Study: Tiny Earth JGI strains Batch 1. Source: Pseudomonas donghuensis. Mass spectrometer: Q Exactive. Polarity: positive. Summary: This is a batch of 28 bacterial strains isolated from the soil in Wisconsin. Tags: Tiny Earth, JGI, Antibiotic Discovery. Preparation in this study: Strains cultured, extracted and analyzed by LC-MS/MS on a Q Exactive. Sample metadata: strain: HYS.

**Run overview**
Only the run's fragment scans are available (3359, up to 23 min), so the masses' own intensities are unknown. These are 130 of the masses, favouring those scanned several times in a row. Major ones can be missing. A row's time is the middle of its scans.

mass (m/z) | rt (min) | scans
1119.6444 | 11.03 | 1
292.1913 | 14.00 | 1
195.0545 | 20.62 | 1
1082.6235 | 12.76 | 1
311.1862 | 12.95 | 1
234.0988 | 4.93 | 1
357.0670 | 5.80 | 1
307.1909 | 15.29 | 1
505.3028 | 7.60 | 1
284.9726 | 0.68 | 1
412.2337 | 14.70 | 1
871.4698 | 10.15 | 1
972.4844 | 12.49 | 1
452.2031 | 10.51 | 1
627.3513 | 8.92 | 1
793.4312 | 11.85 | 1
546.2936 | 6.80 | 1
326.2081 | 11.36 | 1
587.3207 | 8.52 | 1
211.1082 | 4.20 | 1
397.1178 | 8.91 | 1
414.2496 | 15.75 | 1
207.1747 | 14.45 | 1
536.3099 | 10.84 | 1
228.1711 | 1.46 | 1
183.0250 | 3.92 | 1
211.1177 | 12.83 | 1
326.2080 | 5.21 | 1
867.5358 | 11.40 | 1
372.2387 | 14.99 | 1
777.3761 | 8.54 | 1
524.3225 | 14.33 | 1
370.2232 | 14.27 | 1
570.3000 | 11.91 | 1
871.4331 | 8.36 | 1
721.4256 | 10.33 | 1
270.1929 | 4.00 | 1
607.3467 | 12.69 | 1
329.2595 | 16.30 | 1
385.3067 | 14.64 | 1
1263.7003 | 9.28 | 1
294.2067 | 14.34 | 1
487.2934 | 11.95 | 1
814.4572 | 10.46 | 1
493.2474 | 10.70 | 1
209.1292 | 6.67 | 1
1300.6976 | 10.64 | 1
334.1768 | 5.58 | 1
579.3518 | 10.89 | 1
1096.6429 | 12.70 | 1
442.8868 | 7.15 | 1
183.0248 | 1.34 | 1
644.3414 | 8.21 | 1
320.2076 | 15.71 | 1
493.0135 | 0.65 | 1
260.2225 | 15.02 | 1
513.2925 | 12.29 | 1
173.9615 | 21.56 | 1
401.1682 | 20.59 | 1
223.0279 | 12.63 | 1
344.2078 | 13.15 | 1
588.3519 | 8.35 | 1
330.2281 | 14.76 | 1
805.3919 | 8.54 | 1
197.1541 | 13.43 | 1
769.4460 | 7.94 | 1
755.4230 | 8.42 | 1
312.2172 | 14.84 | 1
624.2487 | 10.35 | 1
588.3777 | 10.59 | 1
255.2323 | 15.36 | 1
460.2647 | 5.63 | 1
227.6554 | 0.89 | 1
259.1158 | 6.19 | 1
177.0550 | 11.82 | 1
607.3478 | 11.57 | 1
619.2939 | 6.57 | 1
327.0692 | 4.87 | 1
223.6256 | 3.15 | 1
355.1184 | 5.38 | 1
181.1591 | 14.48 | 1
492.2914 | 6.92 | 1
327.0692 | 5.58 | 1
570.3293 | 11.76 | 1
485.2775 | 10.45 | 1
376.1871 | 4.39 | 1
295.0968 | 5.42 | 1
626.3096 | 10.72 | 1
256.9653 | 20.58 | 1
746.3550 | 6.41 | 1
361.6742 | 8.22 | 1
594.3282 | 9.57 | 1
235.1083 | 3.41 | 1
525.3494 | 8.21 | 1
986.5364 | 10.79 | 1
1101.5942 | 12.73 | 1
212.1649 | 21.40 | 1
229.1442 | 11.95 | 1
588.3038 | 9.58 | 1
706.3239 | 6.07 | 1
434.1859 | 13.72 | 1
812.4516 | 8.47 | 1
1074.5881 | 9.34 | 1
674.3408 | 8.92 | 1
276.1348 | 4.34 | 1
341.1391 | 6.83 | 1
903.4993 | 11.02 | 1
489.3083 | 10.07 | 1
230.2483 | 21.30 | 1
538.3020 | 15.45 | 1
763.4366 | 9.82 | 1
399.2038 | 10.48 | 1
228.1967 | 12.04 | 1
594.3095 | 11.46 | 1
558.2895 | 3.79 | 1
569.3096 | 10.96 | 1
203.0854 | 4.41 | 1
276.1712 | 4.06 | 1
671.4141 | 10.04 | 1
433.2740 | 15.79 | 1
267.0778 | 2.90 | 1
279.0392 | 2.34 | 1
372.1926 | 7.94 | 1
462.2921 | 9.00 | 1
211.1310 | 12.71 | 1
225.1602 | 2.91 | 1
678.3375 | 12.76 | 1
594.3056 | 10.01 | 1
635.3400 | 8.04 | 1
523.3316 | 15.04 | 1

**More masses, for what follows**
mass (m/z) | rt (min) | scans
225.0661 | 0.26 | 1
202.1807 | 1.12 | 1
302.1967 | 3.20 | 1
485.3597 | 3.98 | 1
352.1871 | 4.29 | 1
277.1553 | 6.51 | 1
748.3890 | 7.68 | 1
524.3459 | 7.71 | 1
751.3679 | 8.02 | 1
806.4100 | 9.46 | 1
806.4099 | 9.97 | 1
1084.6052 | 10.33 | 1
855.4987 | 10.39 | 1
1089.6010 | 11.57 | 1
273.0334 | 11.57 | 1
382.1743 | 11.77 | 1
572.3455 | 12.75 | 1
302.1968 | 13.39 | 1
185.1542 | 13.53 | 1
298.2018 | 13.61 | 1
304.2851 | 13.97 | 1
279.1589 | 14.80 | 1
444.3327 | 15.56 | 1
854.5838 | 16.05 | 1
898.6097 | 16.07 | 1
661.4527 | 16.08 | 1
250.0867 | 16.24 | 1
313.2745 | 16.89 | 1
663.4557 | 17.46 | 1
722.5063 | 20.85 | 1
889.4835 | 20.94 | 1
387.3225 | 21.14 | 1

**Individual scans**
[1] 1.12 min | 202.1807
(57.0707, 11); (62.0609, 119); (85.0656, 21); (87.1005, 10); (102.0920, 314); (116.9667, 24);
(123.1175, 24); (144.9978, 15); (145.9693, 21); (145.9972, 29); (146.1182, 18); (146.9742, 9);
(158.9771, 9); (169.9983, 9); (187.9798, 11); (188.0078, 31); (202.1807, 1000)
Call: [M+H]+ of C11H23NO2; a weak lead is 4-Hydroxy-1-(2-hydroxyethyl)-2,2,6,6-tetramethylpiperidine, CC1(C)CC(O)CC(C)(C)N1CCO or something close to it.
Assigned peaks:
  m/z 202.1807 precursor
  m/z 146.1182 C7H16NO2+ (C4H8 lost)
  m/z 123.1175 C9H15+
  m/z 102.0920 C5H12NO+
  m/z 85.0656 C5H9O+
  m/z 62.0609 C2H8NO+
Structure candidates for C11H23NO2 [M+H]+, most likely first:
  4-Hydroxy-1-(2-hydroxyethyl)-2,2,6,6-tetramethylpiperidine, CC1(C)CC(O)CC(C)(C)N1CCO, p=0.49
  1-(2-hydroxyethyl)-2,2,5,5-tetramethylpiperidin-4-ol, CC1(C)CN(CCO)C(C)(C)CC1O, p=0.10
  1-hydroxy-2,2,6-trimethyl-6-propylpiperidin-4-ol, CCCC1(C)CC(O)CC(C)(C)N1O, p=0.06
  1-(2-hydroxyethyl)-2,2,5,6-tetramethylpiperidin-4-ol, CC1C(O)CC(C)(C)N(CCO)C1C, p=0.04
  none of these, p=0.31

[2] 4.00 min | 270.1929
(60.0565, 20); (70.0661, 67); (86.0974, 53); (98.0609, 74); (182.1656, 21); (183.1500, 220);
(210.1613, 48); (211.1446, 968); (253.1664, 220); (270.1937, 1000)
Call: [M+H]+ of C12H23N5O2; a weak lead is cyclo(L-Leu-Arg), CC(C)CC1NC(=O)C(CCCNC(=N)N)NC1=O or something close to it. Class: Carboxylic acids and derivatives.
Assigned peaks:
  m/z 270.1937 precursor
  m/z 253.1664 C12H21N4O2+ (NH3 lost)
  m/z 211.1446 C11H19N2O2+ (CH5N3 lost)
  m/z 210.1613 C11H20N3O+ (CH4N2O lost)
  m/z 183.1500 C10H19N2O+ (C2H5N3O lost)
  m/z 98.0609 C5H8NO+
  m/z 86.0974 C5H12N+
  m/z 70.0661 C4H8N+
Structure candidates for C12H23N5O2 [M+H]+, most likely first:
  cyclo(L-Leu-Arg), CC(C)CC1NC(=O)C(CCCNC(=N)N)NC1=O, p=0.43
  CCC(C)C1NC(=O)C(CCCNC(=N)N)NC1=O (in silico), p=0.07
  none of these, p=0.50

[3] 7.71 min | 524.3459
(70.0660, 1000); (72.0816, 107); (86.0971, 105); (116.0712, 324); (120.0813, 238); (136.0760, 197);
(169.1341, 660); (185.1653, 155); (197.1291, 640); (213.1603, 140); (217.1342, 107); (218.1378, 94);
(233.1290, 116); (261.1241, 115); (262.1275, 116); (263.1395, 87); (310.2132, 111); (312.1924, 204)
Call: [M+H]+ of C26H45N5O6; a weak lead is CC(C)CC(NC(=O)C(N)C(C)C)C(=O)N1CCCC1C(=O)NC(C(=O)N1CCCC1C(=O)O)C(C)C or something close to it. Class: Polypeptides.
Assigned peaks:
  m/z 312.1924 C15H26N3O4+
  m/z 310.2132 C16H28N3O3+
  m/z 263.1395 C14H19N2O3+
  m/z 261.1241 C14H17N2O3+
  m/z 233.1290 C13H17N2O2+
  m/z 217.1342 C13H17N2O+
  m/z 213.1603 C11H21N2O2+
  m/z 197.1291 C10H17N2O2+
  m/z 185.1653 C10H21N2O+
  m/z 169.1341 C9H17N2O+
  m/z 136.0760 C8H10NO+
  m/z 120.0813 C8H10N+
  m/z 116.0712 C5H10NO2+
  m/z 86.0971 C5H12N+
  m/z 72.0816 C4H10N+
  m/z 70.0660 C4H8N+

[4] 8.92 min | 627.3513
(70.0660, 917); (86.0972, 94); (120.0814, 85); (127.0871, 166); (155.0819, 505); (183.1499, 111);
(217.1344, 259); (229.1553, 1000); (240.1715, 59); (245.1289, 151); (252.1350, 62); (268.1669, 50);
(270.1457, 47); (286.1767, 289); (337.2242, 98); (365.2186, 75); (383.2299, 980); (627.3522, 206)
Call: [M+H]+ of C32H46N6O7; a weak lead is Isoleucine, L-prolyl-phenylalanyl-prolylglycyl-prolyl-, CCC(C)C(NC(=O)C1CCCN1C(=O)CNC(=O)C1CCCN1C(=O)C(Cc1ccccc1)NC(=O)C1CCCN1)C(=O)O or something close to it. Class: Polypeptides.
Assigned peaks:
  m/z 627.3522 precursor
  m/z 383.2299 C18H31N4O5+
  m/z 365.2186 C18H29N4O4+
  m/z 286.1767 C13H24N3O4+
  m/z 270.1457 C12H20N3O4+
  m/z 268.1669 C13H22N3O3+
  m/z 252.1350 C12H18N3O3+
  m/z 245.1289 C14H17N2O2+
  m/z 240.1715 C12H22N3O2+
  m/z 229.1553 C11H21N2O3+
  m/z 217.1344 C13H17N2O+
  m/z 183.1499 C10H19N2O+
  m/z 155.0819 C7H11N2O2+
  m/z 127.0871 C6H11N2O+
  m/z 120.0814 C8H10N+
  m/z 86.0972 C5H12N+
  m/z 70.0660 C4H8N+

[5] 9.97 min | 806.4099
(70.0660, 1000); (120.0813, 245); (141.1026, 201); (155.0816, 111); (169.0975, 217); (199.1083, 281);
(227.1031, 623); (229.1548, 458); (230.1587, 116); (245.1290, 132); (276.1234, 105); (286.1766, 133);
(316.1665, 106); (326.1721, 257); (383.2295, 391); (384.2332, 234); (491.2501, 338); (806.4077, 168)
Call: [M+H]+ of C41H55N7O10; a weak lead is CC(N)C(=O)N1CCCC1C(=O)NC(Cc1ccccc1)C(=O)N1CCCC1C(=O)NC(CCC(=O)O)C(=O)NC(C(=O)NC(Cc1ccccc1)C(=O)O)C(C)C or something close to it. Class: Carboxylic acids and derivatives.
Assigned peaks:
  m/z 806.4077 precursor
  m/z 384.2332 C27H30NO+
  m/z 326.1721 C15H24N3O5+
  m/z 316.1665 C17H22N3O3+
  m/z 286.1766 C13H24N3O4+
  m/z 276.1234 C15H18NO4+
  m/z 245.1290 C14H17N2O2+
  m/z 229.1548 C11H21N2O3+
  m/z 227.1031 C10H15N2O4+
  m/z 199.1083 C9H15N2O3+
  m/z 169.0975 C8H13N2O2+
  m/z 155.0816 C7H11N2O2+
  m/z 141.1026 C7H13N2O+
  m/z 120.0813 C8H10N+
  m/z 70.0660 C4H8N+

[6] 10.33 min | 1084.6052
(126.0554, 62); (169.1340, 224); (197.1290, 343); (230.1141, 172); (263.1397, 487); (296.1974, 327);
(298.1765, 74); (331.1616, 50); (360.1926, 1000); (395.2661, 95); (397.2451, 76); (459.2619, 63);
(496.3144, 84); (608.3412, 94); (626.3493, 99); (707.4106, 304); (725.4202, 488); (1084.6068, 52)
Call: [M+H]+ of C52H81N11O14; a weak lead is CC(C)C(NC(=O)C(NC(=O)C1CCCN1C(=O)C(NC(=O)C(CCC(N)=O)NC(=O)C(N)C(C)O)C(C)O)C(C)C)C(=O)NC(C(=O)N1CCCC1C(=O)N1CCCC1C(=O)NC(Cc1ccccc1)C(=O)O)C(C)C or something close to it. Class: Carboxylic acids and derivatives.
Assigned peaks:
  m/z 1084.6068 precursor
  m/z 360.1926 C19H26N3O4+
  m/z 298.1765 C14H24N3O4+
  m/z 296.1974 C15H26N3O3+
  m/z 263.1397 C14H19N2O3+
  m/z 230.1141 C9H16N3O4+
  m/z 197.1290 C10H17N2O2+
  m/z 169.1340 C9H17N2O+
  m/z 126.0554 C6H8NO2+
Structure candidates for C52H81N11O14 [M+H]+, most likely first:
  CC(C)C(NC(=O)C(NC(=O)C1CCCN1C(=O)C(NC(=O)C(CCC(N)=O)NC(=O)C(N)C(C)O)C(C)O)C(C)C)C(=O)NC(C(=O)N1CCCC1C(=O)N1CCCC1C(=O)NC(Cc1ccccc1)C(=O)O)C(C)C, p=0.35
  none of these, p=0.65

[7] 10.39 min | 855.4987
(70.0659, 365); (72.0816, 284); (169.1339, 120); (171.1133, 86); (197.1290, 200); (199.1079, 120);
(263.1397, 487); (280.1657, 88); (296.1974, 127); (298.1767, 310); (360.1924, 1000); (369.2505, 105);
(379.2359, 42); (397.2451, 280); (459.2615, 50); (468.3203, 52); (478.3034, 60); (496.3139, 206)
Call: [M+H]+ of C43H66N8O10; a weak lead is CC(C)C(NC(=O)C(NC(=O)C1CCCN1C(=O)C(N)C(C)O)C(C)C)C(=O)NC(C(=O)N1CCCC1C(=O)N1CCCC1C(=O)NC(Cc1ccccc1)C(=O)O)C(C)C or something close to it. Class: Polypeptides.
Assigned peaks:
  m/z 468.3203 C23H42N5O5+
  m/z 360.1924 C19H26N3O4+
  m/z 298.1767 C14H24N3O4+
  m/z 296.1974 C15H26N3O3+
  m/z 280.1657 C14H22N3O3+
  m/z 263.1397 C14H19N2O3+
  m/z 199.1079 C9H15N2O3+
  m/z 197.1290 C10H17N2O2+
  m/z 171.1133 C8H15N2O2+
  m/z 169.1339 C9H17N2O+
  m/z 72.0816 C4H10N+
  m/z 70.0659 C4H8N+

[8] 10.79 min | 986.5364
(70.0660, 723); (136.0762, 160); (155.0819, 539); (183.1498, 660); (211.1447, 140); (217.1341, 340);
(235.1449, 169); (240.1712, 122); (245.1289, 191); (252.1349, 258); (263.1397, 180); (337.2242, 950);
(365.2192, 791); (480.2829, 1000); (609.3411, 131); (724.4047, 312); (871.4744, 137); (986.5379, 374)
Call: [M+H]+ of C51H71N9O11; a weak lead is CCC(C)C(NC(=O)C1CCCN1C(=O)CNC(=O)C1CCCN1C(=O)C(Cc1ccccc1)NC(=O)C1CCCN1C(=O)C(Cc1ccc(O)cc1)NC(=O)C(N)C(C)C)C(=O)N1CCCC1C(=O)O or something close to it. Class: Carboxylic acids and derivatives.
Assigned peaks:
  m/z 986.5379 precursor
  m/z 724.4047 C37H54N7O8+
  m/z 263.1397 C14H19N2O3+
  m/z 252.1349 C12H18N3O3+
  m/z 245.1289 C14H17N2O2+
  m/z 240.1712 C12H22N3O2+
  m/z 235.1449 C13H19N2O2+
  m/z 217.1341 C13H17N2O+
  m/z 211.1447 C11H19N2O2+
  m/z 183.1498 C10H19N2O+
  m/z 155.0819 C7H11N2O2+
  m/z 136.0762 C8H10NO+
  m/z 70.0660 C4H8N+

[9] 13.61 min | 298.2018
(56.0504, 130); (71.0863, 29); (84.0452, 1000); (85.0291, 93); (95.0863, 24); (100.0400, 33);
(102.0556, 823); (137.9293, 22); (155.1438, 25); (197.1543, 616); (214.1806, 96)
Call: [M+H]+ of C16H27NO4; a weak lead is 3-oxo-C12 homoserine lactone, CCCCCCCCCC(=O)CC(=O)NC1CCOC1=O or something close to it.
Assigned peaks:
  m/z 214.1806 C12H24NO2+ (C4H4O2 lost)
  m/z 197.1543 C12H21O2+
  m/z 102.0556 C4H8NO2+
  m/z 85.0291 C4H5O2+
  m/z 84.0452 C4H6NO+
  m/z 56.0504 C3H6N+
Structure candidates for C16H27NO4 [M+H]+, most likely first:
  3-oxo-C12 homoserine lactone, CCCCCCCCCC(=O)CC(=O)NC1CCOC1=O, p=0.33
  CCCCCCCCCC(=O)CC(=O)NC1CCC(=O)O1 (in silico), p=0.08
  none of these, p=0.59

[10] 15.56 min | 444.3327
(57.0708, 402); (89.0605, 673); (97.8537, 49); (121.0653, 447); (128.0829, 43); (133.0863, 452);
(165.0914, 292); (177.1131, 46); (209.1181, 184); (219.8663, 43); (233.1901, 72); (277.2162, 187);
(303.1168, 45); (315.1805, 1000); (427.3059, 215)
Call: [M+NH4]+ of C24H42O6, probably CC(C)(C)CC(C)(C)c1ccc(OCCOCCOCCOCCOCCO)cc1. Class: Benzene and substituted derivatives.
Assigned peaks:
  m/z 427.3059 C24H43O6+ (NH3 lost)
  m/z 315.1805 C16H27O6+ (*c1ccc(OCCOCCOCCOCCOCCO)cc1)
  m/z 233.1901 C16H25O+ (*CCOc1ccc(C(C)(C)CC(C)(C)C)cc1)
  m/z 209.1181 C12H17O3+
  m/z 165.0914 C10H13O2+
  m/z 121.0653 C8H9O+
  m/z 57.0708 C4H9+ (*C(C)(C)C)
Structure candidates for C24H42O6 [M+NH4]+, most likely first:
  CC(C)(C)CC(C)(C)c1ccc(OCCOCCOCCOCCOCCO)cc1, p=0.77
  none of these, p=0.23

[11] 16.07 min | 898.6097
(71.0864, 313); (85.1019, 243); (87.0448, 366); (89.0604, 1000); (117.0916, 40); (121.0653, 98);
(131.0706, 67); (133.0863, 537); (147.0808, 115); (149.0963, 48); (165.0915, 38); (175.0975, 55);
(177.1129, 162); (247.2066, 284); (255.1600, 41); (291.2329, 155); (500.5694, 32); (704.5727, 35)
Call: [M+NH4]+ of C45H84O16; a weak lead is CCCCCCCCCc1ccc(OCCOCCOCCOCCOCCOCCOCCOCCOCCOCCOCCOCCOCCOCCOCCO)cc1 or something close to it.
Assigned peaks:
  m/z 291.2329 C19H31O2+
  m/z 255.1600 C14H23O4+
  m/z 247.2066 C17H27O+
  m/z 177.1129 C8H17O4+
  m/z 175.0975 C8H15O4+
  m/z 149.0963 C10H13O+
  m/z 147.0808 C10H11O+
  m/z 133.0863 C6H13O3+
  m/z 131.0706 C6H11O3+
  m/z 121.0653 C8H9O+
  m/z 89.0604 C4H9O2+
  m/z 87.0448 C4H7O2+
  m/z 85.1019 C6H13+
  m/z 71.0864 C5H11+
Structure candidates for C45H84O16 [M+NH4]+, most likely first:
  CCCCCCCCCc1ccc(OCCOCCOCCOCCOCCOCCOCCOCCOCCOCCOCCOCCOCCOCCOCCO)cc1, p=0.39
  CCC(C)CCC(CC)c1ccc(OCCOCCOCCOCCOCCOCCOCCOCCOCCOCCOCCOCCOCCOCCOCCO)cc1, p=0.04
  none of these, p=0.57

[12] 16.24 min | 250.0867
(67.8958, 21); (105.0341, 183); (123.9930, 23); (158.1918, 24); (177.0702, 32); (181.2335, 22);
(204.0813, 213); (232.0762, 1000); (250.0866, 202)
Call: [M+H]+ of C16H11NO2; best candidate, uncertain: 2-Cyano-3,3-diphenylacrylic acid, N#CC(C(=O)O)=C(c1ccccc1)c1ccccc1.
Assigned peaks:
  m/z 250.0866 precursor
  m/z 232.0762 C16H10NO+ (H2O lost)
  m/z 204.0813 C15H10N+ (CH2O2 lost)
  m/z 105.0341 C7H5O+
Structure candidates for C16H11NO2 [M+H]+, most likely first:
  2-Cyano-3,3-diphenylacrylic acid, N#CC(C(=O)O)=C(c1ccccc1)c1ccccc1, p=0.67
  none of these, p=0.33

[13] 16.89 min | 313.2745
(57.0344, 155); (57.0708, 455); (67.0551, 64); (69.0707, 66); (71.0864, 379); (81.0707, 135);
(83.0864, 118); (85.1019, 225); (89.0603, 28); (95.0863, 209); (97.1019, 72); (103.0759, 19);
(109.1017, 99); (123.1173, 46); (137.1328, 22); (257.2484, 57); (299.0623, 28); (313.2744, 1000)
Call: Likely the lipid MG 16:0 (C19H38O4, [M+H-H2O]+).
Assigned peaks:
  m/z 313.2744 precursor
  m/z 257.2484 C16H33O2+ (C3H4O lost)
  m/z 137.1328 C10H17+
  m/z 123.1173 C9H15+
  m/z 109.1017 C8H13+
  m/z 103.0759 C5H11O2+
  m/z 97.1019 C7H13+
  m/z 95.0863 C7H11+
  m/z 85.1019 C6H13+
  m/z 83.0864 C6H11+
  m/z 81.0707 C6H9+
  m/z 71.0864 C5H11+
  m/z 69.0707 C5H9+
  m/z 67.0551 C5H7+
  m/z 57.0708 C4H9+
  m/z 57.0344 C3H5O+

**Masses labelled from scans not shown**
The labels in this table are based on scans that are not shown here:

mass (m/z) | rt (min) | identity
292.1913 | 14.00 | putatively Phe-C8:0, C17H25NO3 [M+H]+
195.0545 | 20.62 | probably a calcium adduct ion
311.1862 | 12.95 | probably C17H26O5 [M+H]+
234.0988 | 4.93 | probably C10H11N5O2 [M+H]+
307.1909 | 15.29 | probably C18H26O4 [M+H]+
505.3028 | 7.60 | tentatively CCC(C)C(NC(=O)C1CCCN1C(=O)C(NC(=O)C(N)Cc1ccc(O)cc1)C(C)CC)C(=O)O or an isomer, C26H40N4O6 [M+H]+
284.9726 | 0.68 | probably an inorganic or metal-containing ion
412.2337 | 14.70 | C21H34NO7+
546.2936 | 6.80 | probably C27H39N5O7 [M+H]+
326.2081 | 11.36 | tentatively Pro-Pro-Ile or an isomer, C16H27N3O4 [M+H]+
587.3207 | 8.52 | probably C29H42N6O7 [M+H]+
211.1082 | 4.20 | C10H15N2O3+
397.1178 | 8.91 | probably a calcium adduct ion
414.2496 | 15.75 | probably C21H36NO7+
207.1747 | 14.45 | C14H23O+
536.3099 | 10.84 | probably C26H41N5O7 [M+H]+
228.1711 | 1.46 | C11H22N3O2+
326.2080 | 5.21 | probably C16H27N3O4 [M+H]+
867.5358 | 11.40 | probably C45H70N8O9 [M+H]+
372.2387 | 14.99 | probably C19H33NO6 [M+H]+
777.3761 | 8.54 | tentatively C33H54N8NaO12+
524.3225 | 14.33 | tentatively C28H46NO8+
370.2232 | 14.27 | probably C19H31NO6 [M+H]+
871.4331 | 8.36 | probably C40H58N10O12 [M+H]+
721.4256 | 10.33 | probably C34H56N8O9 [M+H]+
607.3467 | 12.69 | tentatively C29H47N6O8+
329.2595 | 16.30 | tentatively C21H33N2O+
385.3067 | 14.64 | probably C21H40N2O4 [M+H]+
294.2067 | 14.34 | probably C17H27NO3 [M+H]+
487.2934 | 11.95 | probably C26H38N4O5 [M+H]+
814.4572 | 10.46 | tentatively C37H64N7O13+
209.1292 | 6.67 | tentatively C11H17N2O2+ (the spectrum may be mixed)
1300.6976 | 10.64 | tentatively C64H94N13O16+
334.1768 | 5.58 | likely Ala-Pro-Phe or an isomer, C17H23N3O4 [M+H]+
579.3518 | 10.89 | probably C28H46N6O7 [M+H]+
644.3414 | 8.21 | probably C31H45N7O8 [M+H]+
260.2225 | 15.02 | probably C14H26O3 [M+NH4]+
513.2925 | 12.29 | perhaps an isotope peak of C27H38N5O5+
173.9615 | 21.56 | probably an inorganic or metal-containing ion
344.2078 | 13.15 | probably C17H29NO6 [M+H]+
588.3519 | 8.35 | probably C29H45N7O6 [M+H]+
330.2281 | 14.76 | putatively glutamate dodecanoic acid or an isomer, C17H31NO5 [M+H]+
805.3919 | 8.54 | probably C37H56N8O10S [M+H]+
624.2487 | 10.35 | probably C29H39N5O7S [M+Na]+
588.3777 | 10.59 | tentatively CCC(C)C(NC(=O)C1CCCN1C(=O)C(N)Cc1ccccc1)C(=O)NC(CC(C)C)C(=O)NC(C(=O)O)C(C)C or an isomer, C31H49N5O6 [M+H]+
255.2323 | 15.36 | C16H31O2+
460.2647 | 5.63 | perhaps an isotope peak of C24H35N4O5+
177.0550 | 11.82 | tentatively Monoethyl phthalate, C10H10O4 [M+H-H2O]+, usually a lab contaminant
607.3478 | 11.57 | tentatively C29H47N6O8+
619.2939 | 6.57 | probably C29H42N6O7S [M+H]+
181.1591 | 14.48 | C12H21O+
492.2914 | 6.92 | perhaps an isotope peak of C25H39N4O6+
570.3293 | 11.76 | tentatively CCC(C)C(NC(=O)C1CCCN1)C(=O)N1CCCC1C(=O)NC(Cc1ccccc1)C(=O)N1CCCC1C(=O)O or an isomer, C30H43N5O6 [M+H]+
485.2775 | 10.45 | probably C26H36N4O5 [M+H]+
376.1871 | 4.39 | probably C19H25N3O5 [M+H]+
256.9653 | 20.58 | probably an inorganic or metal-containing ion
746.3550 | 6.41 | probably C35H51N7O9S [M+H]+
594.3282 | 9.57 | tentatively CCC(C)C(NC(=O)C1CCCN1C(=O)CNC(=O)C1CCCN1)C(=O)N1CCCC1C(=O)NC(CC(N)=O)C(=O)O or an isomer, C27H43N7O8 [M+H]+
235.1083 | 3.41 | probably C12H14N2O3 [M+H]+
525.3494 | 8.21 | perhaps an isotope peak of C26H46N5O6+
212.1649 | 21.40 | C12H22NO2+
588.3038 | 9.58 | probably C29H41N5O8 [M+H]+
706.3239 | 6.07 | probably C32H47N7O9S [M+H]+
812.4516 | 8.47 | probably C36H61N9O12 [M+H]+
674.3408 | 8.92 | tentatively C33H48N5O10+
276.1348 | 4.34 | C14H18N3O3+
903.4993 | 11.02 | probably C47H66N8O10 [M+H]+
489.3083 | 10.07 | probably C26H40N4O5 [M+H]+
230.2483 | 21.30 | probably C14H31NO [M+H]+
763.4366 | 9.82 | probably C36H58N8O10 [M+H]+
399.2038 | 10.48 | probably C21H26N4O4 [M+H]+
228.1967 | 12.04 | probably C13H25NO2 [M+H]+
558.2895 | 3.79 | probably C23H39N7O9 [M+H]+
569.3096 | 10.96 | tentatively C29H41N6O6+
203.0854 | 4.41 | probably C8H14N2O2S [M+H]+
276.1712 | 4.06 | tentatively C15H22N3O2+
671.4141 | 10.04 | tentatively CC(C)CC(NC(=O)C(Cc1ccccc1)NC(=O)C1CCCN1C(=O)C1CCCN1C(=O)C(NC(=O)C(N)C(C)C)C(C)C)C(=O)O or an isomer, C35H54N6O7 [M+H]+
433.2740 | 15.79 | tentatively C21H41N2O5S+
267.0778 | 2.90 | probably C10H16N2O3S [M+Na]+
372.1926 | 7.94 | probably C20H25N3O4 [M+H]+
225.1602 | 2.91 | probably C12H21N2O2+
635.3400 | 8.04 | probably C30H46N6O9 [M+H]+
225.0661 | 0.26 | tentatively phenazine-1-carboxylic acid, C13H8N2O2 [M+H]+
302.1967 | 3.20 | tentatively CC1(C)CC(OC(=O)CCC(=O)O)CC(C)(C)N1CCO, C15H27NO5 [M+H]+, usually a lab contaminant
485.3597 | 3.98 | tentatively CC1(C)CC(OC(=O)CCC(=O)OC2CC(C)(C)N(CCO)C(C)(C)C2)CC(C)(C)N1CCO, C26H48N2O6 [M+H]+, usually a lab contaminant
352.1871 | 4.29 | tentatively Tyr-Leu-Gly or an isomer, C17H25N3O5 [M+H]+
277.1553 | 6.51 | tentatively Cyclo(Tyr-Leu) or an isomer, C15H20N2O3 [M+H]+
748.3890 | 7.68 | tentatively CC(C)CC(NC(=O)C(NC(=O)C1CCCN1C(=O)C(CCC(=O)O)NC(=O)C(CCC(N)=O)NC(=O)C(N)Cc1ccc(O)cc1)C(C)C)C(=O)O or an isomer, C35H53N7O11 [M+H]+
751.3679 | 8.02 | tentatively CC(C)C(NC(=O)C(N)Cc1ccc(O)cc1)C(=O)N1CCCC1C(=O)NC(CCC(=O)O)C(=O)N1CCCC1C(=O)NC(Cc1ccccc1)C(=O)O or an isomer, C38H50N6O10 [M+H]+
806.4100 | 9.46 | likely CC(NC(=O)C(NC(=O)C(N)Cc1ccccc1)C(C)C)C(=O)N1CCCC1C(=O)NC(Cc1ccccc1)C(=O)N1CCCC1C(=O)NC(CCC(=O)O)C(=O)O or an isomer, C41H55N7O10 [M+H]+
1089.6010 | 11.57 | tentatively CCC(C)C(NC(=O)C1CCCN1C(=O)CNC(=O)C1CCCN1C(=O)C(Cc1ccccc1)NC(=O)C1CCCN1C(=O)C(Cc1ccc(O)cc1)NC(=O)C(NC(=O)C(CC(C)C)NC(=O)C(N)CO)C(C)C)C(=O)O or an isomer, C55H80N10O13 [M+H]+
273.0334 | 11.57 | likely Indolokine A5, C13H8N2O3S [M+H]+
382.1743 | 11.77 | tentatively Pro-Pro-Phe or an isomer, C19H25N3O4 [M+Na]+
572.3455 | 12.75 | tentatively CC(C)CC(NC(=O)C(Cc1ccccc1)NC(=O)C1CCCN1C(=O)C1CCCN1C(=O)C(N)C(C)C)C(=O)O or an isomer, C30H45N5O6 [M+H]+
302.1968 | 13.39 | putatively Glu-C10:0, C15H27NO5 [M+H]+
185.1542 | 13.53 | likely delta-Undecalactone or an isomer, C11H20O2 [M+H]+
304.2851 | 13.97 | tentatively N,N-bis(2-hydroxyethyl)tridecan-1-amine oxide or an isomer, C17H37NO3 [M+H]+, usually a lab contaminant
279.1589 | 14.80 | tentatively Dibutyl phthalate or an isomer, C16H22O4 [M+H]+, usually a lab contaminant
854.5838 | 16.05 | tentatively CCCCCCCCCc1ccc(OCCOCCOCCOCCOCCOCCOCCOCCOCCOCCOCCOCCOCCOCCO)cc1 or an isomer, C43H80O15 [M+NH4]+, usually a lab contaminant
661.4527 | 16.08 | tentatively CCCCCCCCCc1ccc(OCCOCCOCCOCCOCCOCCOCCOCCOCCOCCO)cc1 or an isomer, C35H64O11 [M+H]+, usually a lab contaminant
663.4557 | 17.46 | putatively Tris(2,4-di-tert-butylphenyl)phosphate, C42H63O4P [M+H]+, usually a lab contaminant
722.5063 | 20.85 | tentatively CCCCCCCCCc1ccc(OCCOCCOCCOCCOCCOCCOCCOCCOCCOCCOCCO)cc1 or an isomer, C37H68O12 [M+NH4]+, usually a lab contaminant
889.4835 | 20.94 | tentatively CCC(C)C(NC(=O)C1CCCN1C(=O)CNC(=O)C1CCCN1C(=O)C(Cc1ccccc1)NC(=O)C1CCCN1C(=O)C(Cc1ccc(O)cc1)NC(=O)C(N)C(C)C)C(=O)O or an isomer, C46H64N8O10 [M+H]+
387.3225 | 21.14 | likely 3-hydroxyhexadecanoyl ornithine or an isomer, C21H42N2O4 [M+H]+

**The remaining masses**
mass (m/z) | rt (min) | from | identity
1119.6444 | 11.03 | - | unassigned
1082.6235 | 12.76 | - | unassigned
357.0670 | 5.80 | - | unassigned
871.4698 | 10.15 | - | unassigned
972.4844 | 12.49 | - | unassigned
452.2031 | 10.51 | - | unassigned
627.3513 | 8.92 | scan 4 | tentatively Isoleucine, L-prolyl-phenylalanyl-prolylglycyl-prolyl- or an isomer, C32H46N6O7 [M+H]+
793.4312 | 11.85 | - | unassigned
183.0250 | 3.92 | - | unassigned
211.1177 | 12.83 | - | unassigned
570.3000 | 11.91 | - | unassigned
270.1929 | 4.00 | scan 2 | tentatively cyclo(L-Leu-Arg) or an isomer, C12H23N5O2 [M+H]+
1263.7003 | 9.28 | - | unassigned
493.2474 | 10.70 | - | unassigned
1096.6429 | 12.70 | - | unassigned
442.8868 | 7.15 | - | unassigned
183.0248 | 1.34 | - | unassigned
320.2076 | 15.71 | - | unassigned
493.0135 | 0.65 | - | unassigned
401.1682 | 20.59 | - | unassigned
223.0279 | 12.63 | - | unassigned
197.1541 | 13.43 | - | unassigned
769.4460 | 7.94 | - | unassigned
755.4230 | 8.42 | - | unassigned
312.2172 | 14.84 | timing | probably [M+H-H2O]+ of the molecule that gives 330.2281 (putatively glutamate dodecanoic acid or an isomer)
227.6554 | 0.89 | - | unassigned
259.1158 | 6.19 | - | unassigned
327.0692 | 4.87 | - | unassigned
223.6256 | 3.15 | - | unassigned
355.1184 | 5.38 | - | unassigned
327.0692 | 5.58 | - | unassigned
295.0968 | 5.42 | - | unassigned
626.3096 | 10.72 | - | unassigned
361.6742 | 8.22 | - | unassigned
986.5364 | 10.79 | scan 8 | tentatively CCC(C)C(NC(=O)C1CCCN1C(=O)CNC(=O)C1CCCN1C(=O)C(Cc1ccccc1)NC(=O)C1CCCN1C(=O)C(Cc1ccc(O)cc1)NC(=O)C(N)C(C)C)C(=O)N1CCCC1C(=O)O or an isomer, C51H71N9O11 [M+H]+
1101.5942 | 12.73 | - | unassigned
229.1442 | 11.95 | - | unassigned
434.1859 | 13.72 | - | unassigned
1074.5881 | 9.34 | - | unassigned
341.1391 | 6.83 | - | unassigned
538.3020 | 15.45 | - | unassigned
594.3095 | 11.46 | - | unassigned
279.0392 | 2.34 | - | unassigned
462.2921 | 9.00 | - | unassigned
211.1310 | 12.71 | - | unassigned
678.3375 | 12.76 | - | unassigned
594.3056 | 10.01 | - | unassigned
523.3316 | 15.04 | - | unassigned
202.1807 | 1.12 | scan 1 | tentatively 4-Hydroxy-1-(2-hydroxyethyl)-2,2,6,6-tetramethylpiperidine or an isomer, C11H23NO2 [M+H]+, usually a lab contaminant
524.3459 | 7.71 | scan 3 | tentatively CC(C)CC(NC(=O)C(N)C(C)C)C(=O)N1CCCC1C(=O)NC(C(=O)N1CCCC1C(=O)O)C(C)C or an isomer, C26H45N5O6 [M+H]+
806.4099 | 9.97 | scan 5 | tentatively CC(N)C(=O)N1CCCC1C(=O)NC(Cc1ccccc1)C(=O)N1CCCC1C(=O)NC(CCC(=O)O)C(=O)NC(C(=O)NC(Cc1ccccc1)C(=O)O)C(C)C or an isomer, C41H55N7O10 [M+H]+
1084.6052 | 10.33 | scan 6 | tentatively CC(C)C(NC(=O)C(NC(=O)C1CCCN1C(=O)C(NC(=O)C(CCC(N)=O)NC(=O)C(N)C(C)O)C(C)O)C(C)C)C(=O)NC(C(=O)N1CCCC1C(=O)N1CCCC1C(=O)NC(Cc1ccccc1)C(=O)O)C(C)C or an isomer, C52H81N11O14 [M+H]+
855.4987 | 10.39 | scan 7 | tentatively CC(C)C(NC(=O)C(NC(=O)C1CCCN1C(=O)C(N)C(C)O)C(C)C)C(=O)NC(C(=O)N1CCCC1C(=O)N1CCCC1C(=O)NC(Cc1ccccc1)C(=O)O)C(C)C or an isomer, C43H66N8O10 [M+H]+
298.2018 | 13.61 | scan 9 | tentatively 3-oxo-C12 homoserine lactone or an isomer, C16H27NO4 [M+H]+
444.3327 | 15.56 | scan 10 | likely CC(C)(C)CC(C)(C)c1ccc(OCCOCCOCCOCCOCCO)cc1, C24H42O6 [M+NH4]+, usually a lab contaminant
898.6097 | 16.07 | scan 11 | tentatively CCCCCCCCCc1ccc(OCCOCCOCCOCCOCCOCCOCCOCCOCCOCCOCCOCCOCCOCCOCCO)cc1 or an isomer, C45H84O16 [M+NH4]+, usually a lab contaminant
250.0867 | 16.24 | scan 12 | tentatively 2-Cyano-3,3-diphenylacrylic acid, C16H11NO2 [M+H]+
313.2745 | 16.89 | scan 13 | likely MG 16:0, C19H38O4 [M+H-H2O]+

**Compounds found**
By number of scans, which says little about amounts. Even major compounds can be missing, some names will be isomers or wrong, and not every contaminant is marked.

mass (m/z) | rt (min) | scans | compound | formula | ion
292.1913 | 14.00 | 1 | putatively Phe-C8:0 | C17H25NO3 | [M+H]+
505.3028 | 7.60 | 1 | tentatively CCC(C)C(NC(=O)C1CCCN1C(=O)C(NC(=O)C(N)Cc1ccc(O)cc1)C(C)CC)C(=O)O or an isomer | C26H40N4O6 | [M+H]+
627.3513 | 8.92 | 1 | tentatively Isoleucine, L-prolyl-phenylalanyl-prolylglycyl-prolyl- or an isomer | C32H46N6O7 | [M+H]+
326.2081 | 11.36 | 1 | tentatively Pro-Pro-Ile or an isomer | C16H27N3O4 | [M+H]+
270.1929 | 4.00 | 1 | tentatively cyclo(L-Leu-Arg) or an isomer | C12H23N5O2 | [M+H]+
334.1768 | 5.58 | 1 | likely Ala-Pro-Phe or an isomer | C17H23N3O4 | [M+H]+
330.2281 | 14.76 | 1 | putatively glutamate dodecanoic acid or an isomer | C17H31NO5 | [M+H]+
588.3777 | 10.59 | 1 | tentatively CCC(C)C(NC(=O)C1CCCN1C(=O)C(N)Cc1ccccc1)C(=O)NC(CC(C)C)C(=O)NC(C(=O)O)C(C)C or an isomer | C31H49N5O6 | [M+H]+
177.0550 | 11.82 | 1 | tentatively Monoethyl phthalate, usually a lab contaminant | C10H10O4 | [M+H-H2O]+
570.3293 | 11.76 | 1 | tentatively CCC(C)C(NC(=O)C1CCCN1)C(=O)N1CCCC1C(=O)NC(Cc1ccccc1)C(=O)N1CCCC1C(=O)O or an isomer | C30H43N5O6 | [M+H]+
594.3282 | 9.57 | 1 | tentatively CCC(C)C(NC(=O)C1CCCN1C(=O)CNC(=O)C1CCCN1)C(=O)N1CCCC1C(=O)NC(CC(N)=O)C(=O)O or an isomer | C27H43N7O8 | [M+H]+
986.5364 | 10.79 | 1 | tentatively CCC(C)C(NC(=O)C1CCCN1C(=O)CNC(=O)C1CCCN1C(=O)C(Cc1ccccc1)NC(=O)C1CCCN1C(=O)C(Cc1ccc(O)cc1)NC(=O)C(N)C(C)C)C(=O)N1CCCC1C(=O)O or an isomer | C51H71N9O11 | [M+H]+
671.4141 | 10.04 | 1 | tentatively CC(C)CC(NC(=O)C(Cc1ccccc1)NC(=O)C1CCCN1C(=O)C1CCCN1C(=O)C(NC(=O)C(N)C(C)C)C(C)C)C(=O)O or an isomer | C35H54N6O7 | [M+H]+
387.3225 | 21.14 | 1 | likely 3-hydroxyhexadecanoyl ornithine or an isomer | C21H42N2O4 | [M+H]+
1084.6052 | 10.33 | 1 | tentatively CC(C)C(NC(=O)C(NC(=O)C1CCCN1C(=O)C(NC(=O)C(CCC(N)=O)NC(=O)C(N)C(C)O)C(C)O)C(C)C)C(=O)NC(C(=O)N1CCCC1C(=O)N1CCCC1C(=O)NC(Cc1ccccc1)C(=O)O)C(C)C or an isomer | C52H81N11O14 | [M+H]+
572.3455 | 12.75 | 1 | tentatively CC(C)CC(NC(=O)C(Cc1ccccc1)NC(=O)C1CCCN1C(=O)C1CCCN1C(=O)C(N)C(C)C)C(=O)O or an isomer | C30H45N5O6 | [M+H]+
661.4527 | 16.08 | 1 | tentatively CCCCCCCCCc1ccc(OCCOCCOCCOCCOCCOCCOCCOCCOCCOCCO)cc1 or an isomer, usually a lab contaminant | C35H64O11 | [M+H]+
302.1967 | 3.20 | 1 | tentatively CC1(C)CC(OC(=O)CCC(=O)O)CC(C)(C)N1CCO, usually a lab contaminant | C15H27NO5 | [M+H]+
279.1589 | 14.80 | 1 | tentatively Dibutyl phthalate or an isomer, usually a lab contaminant | C16H22O4 | [M+H]+
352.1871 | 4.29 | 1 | tentatively Tyr-Leu-Gly or an isomer | C17H25N3O5 | [M+H]+
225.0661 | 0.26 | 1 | tentatively phenazine-1-carboxylic acid | C13H8N2O2 | [M+H]+
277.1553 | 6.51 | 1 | tentatively Cyclo(Tyr-Leu) or an isomer | C15H20N2O3 | [M+H]+
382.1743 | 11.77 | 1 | tentatively Pro-Pro-Phe or an isomer | C19H25N3O4 | [M+Na]+
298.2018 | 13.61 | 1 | tentatively 3-oxo-C12 homoserine lactone or an isomer | C16H27NO4 | [M+H]+
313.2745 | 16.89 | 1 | likely MG 16:0 | C19H38O4 | [M+H-H2O]+
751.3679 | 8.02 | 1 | tentatively CC(C)C(NC(=O)C(N)Cc1ccc(O)cc1)C(=O)N1CCCC1C(=O)NC(CCC(=O)O)C(=O)N1CCCC1C(=O)NC(Cc1ccccc1)C(=O)O or an isomer | C38H50N6O10 | [M+H]+
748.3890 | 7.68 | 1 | tentatively CC(C)CC(NC(=O)C(NC(=O)C1CCCN1C(=O)C(CCC(=O)O)NC(=O)C(CCC(N)=O)NC(=O)C(N)Cc1ccc(O)cc1)C(C)C)C(=O)O or an isomer | C35H53N7O11 | [M+H]+
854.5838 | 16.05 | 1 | tentatively CCCCCCCCCc1ccc(OCCOCCOCCOCCOCCOCCOCCOCCOCCOCCOCCOCCOCCOCCO)cc1 or an isomer, usually a lab contaminant | C43H80O15 | [M+NH4]+
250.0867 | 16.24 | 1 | tentatively 2-Cyano-3,3-diphenylacrylic acid | C16H11NO2 | [M+H]+
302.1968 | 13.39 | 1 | putatively Glu-C10:0 | C15H27NO5 | [M+H]+
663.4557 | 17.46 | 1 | putatively Tris(2,4-di-tert-butylphenyl)phosphate, usually a lab contaminant | C42H63O4P | [M+H]+
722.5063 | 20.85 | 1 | tentatively CCCCCCCCCc1ccc(OCCOCCOCCOCCOCCOCCOCCOCCOCCOCCOCCO)cc1 or an isomer, usually a lab contaminant | C37H68O12 | [M+NH4]+
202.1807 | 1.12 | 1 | tentatively 4-Hydroxy-1-(2-hydroxyethyl)-2,2,6,6-tetramethylpiperidine or an isomer, usually a lab contaminant | C11H23NO2 | [M+H]+
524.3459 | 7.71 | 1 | tentatively CC(C)CC(NC(=O)C(N)C(C)C)C(=O)N1CCCC1C(=O)NC(C(=O)N1CCCC1C(=O)O)C(C)C or an isomer | C26H45N5O6 | [M+H]+
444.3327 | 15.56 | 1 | likely CC(C)(C)CC(C)(C)c1ccc(OCCOCCOCCOCCOCCO)cc1, usually a lab contaminant | C24H42O6 | [M+NH4]+
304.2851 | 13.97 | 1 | tentatively N,N-bis(2-hydroxyethyl)tridecan-1-amine oxide or an isomer, usually a lab contaminant | C17H37NO3 | [M+H]+
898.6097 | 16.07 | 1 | tentatively CCCCCCCCCc1ccc(OCCOCCOCCOCCOCCOCCOCCOCCOCCOCCOCCOCCOCCOCCOCCO)cc1 or an isomer, usually a lab contaminant | C45H84O16 | [M+NH4]+
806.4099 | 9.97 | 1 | tentatively CC(N)C(=O)N1CCCC1C(=O)NC(Cc1ccccc1)C(=O)N1CCCC1C(=O)NC(CCC(=O)O)C(=O)NC(C(=O)NC(Cc1ccccc1)C(=O)O)C(C)C or an isomer | C41H55N7O10 | [M+H]+
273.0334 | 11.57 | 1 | likely Indolokine A5 | C13H8N2O3S | [M+H]+
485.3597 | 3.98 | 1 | tentatively CC1(C)CC(OC(=O)CCC(=O)OC2CC(C)(C)N(CCO)C(C)(C)C2)CC(C)(C)N1CCO, usually a lab contaminant | C26H48N2O6 | [M+H]+
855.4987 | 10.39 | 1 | tentatively CC(C)C(NC(=O)C(NC(=O)C1CCCN1C(=O)C(N)C(C)O)C(C)C)C(=O)NC(C(=O)N1CCCC1C(=O)N1CCCC1C(=O)NC(Cc1ccccc1)C(=O)O)C(C)C or an isomer | C43H66N8O10 | [M+H]+
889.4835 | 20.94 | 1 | tentatively CCC(C)C(NC(=O)C1CCCN1C(=O)CNC(=O)C1CCCN1C(=O)C(Cc1ccccc1)NC(=O)C1CCCN1C(=O)C(Cc1ccc(O)cc1)NC(=O)C(N)C(C)C)C(=O)O or an isomer | C46H64N8O10 | [M+H]+
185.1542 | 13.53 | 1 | likely delta-Undecalactone or an isomer | C11H20O2 | [M+H]+
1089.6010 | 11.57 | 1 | tentatively CCC(C)C(NC(=O)C1CCCN1C(=O)CNC(=O)C1CCCN1C(=O)C(Cc1ccccc1)NC(=O)C1CCCN1C(=O)C(Cc1ccc(O)cc1)NC(=O)C(NC(=O)C(CC(C)C)NC(=O)C(N)CO)C(C)C)C(=O)O or an isomer | C55H80N10O13 | [M+H]+
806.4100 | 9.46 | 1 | likely CC(NC(=O)C(NC(=O)C(N)Cc1ccccc1)C(C)C)C(=O)N1CCCC1C(=O)NC(Cc1ccccc1)C(=O)N1CCCC1C(=O)NC(CCC(=O)O)C(=O)O or an isomer | C41H55N7O10 | [M+H]+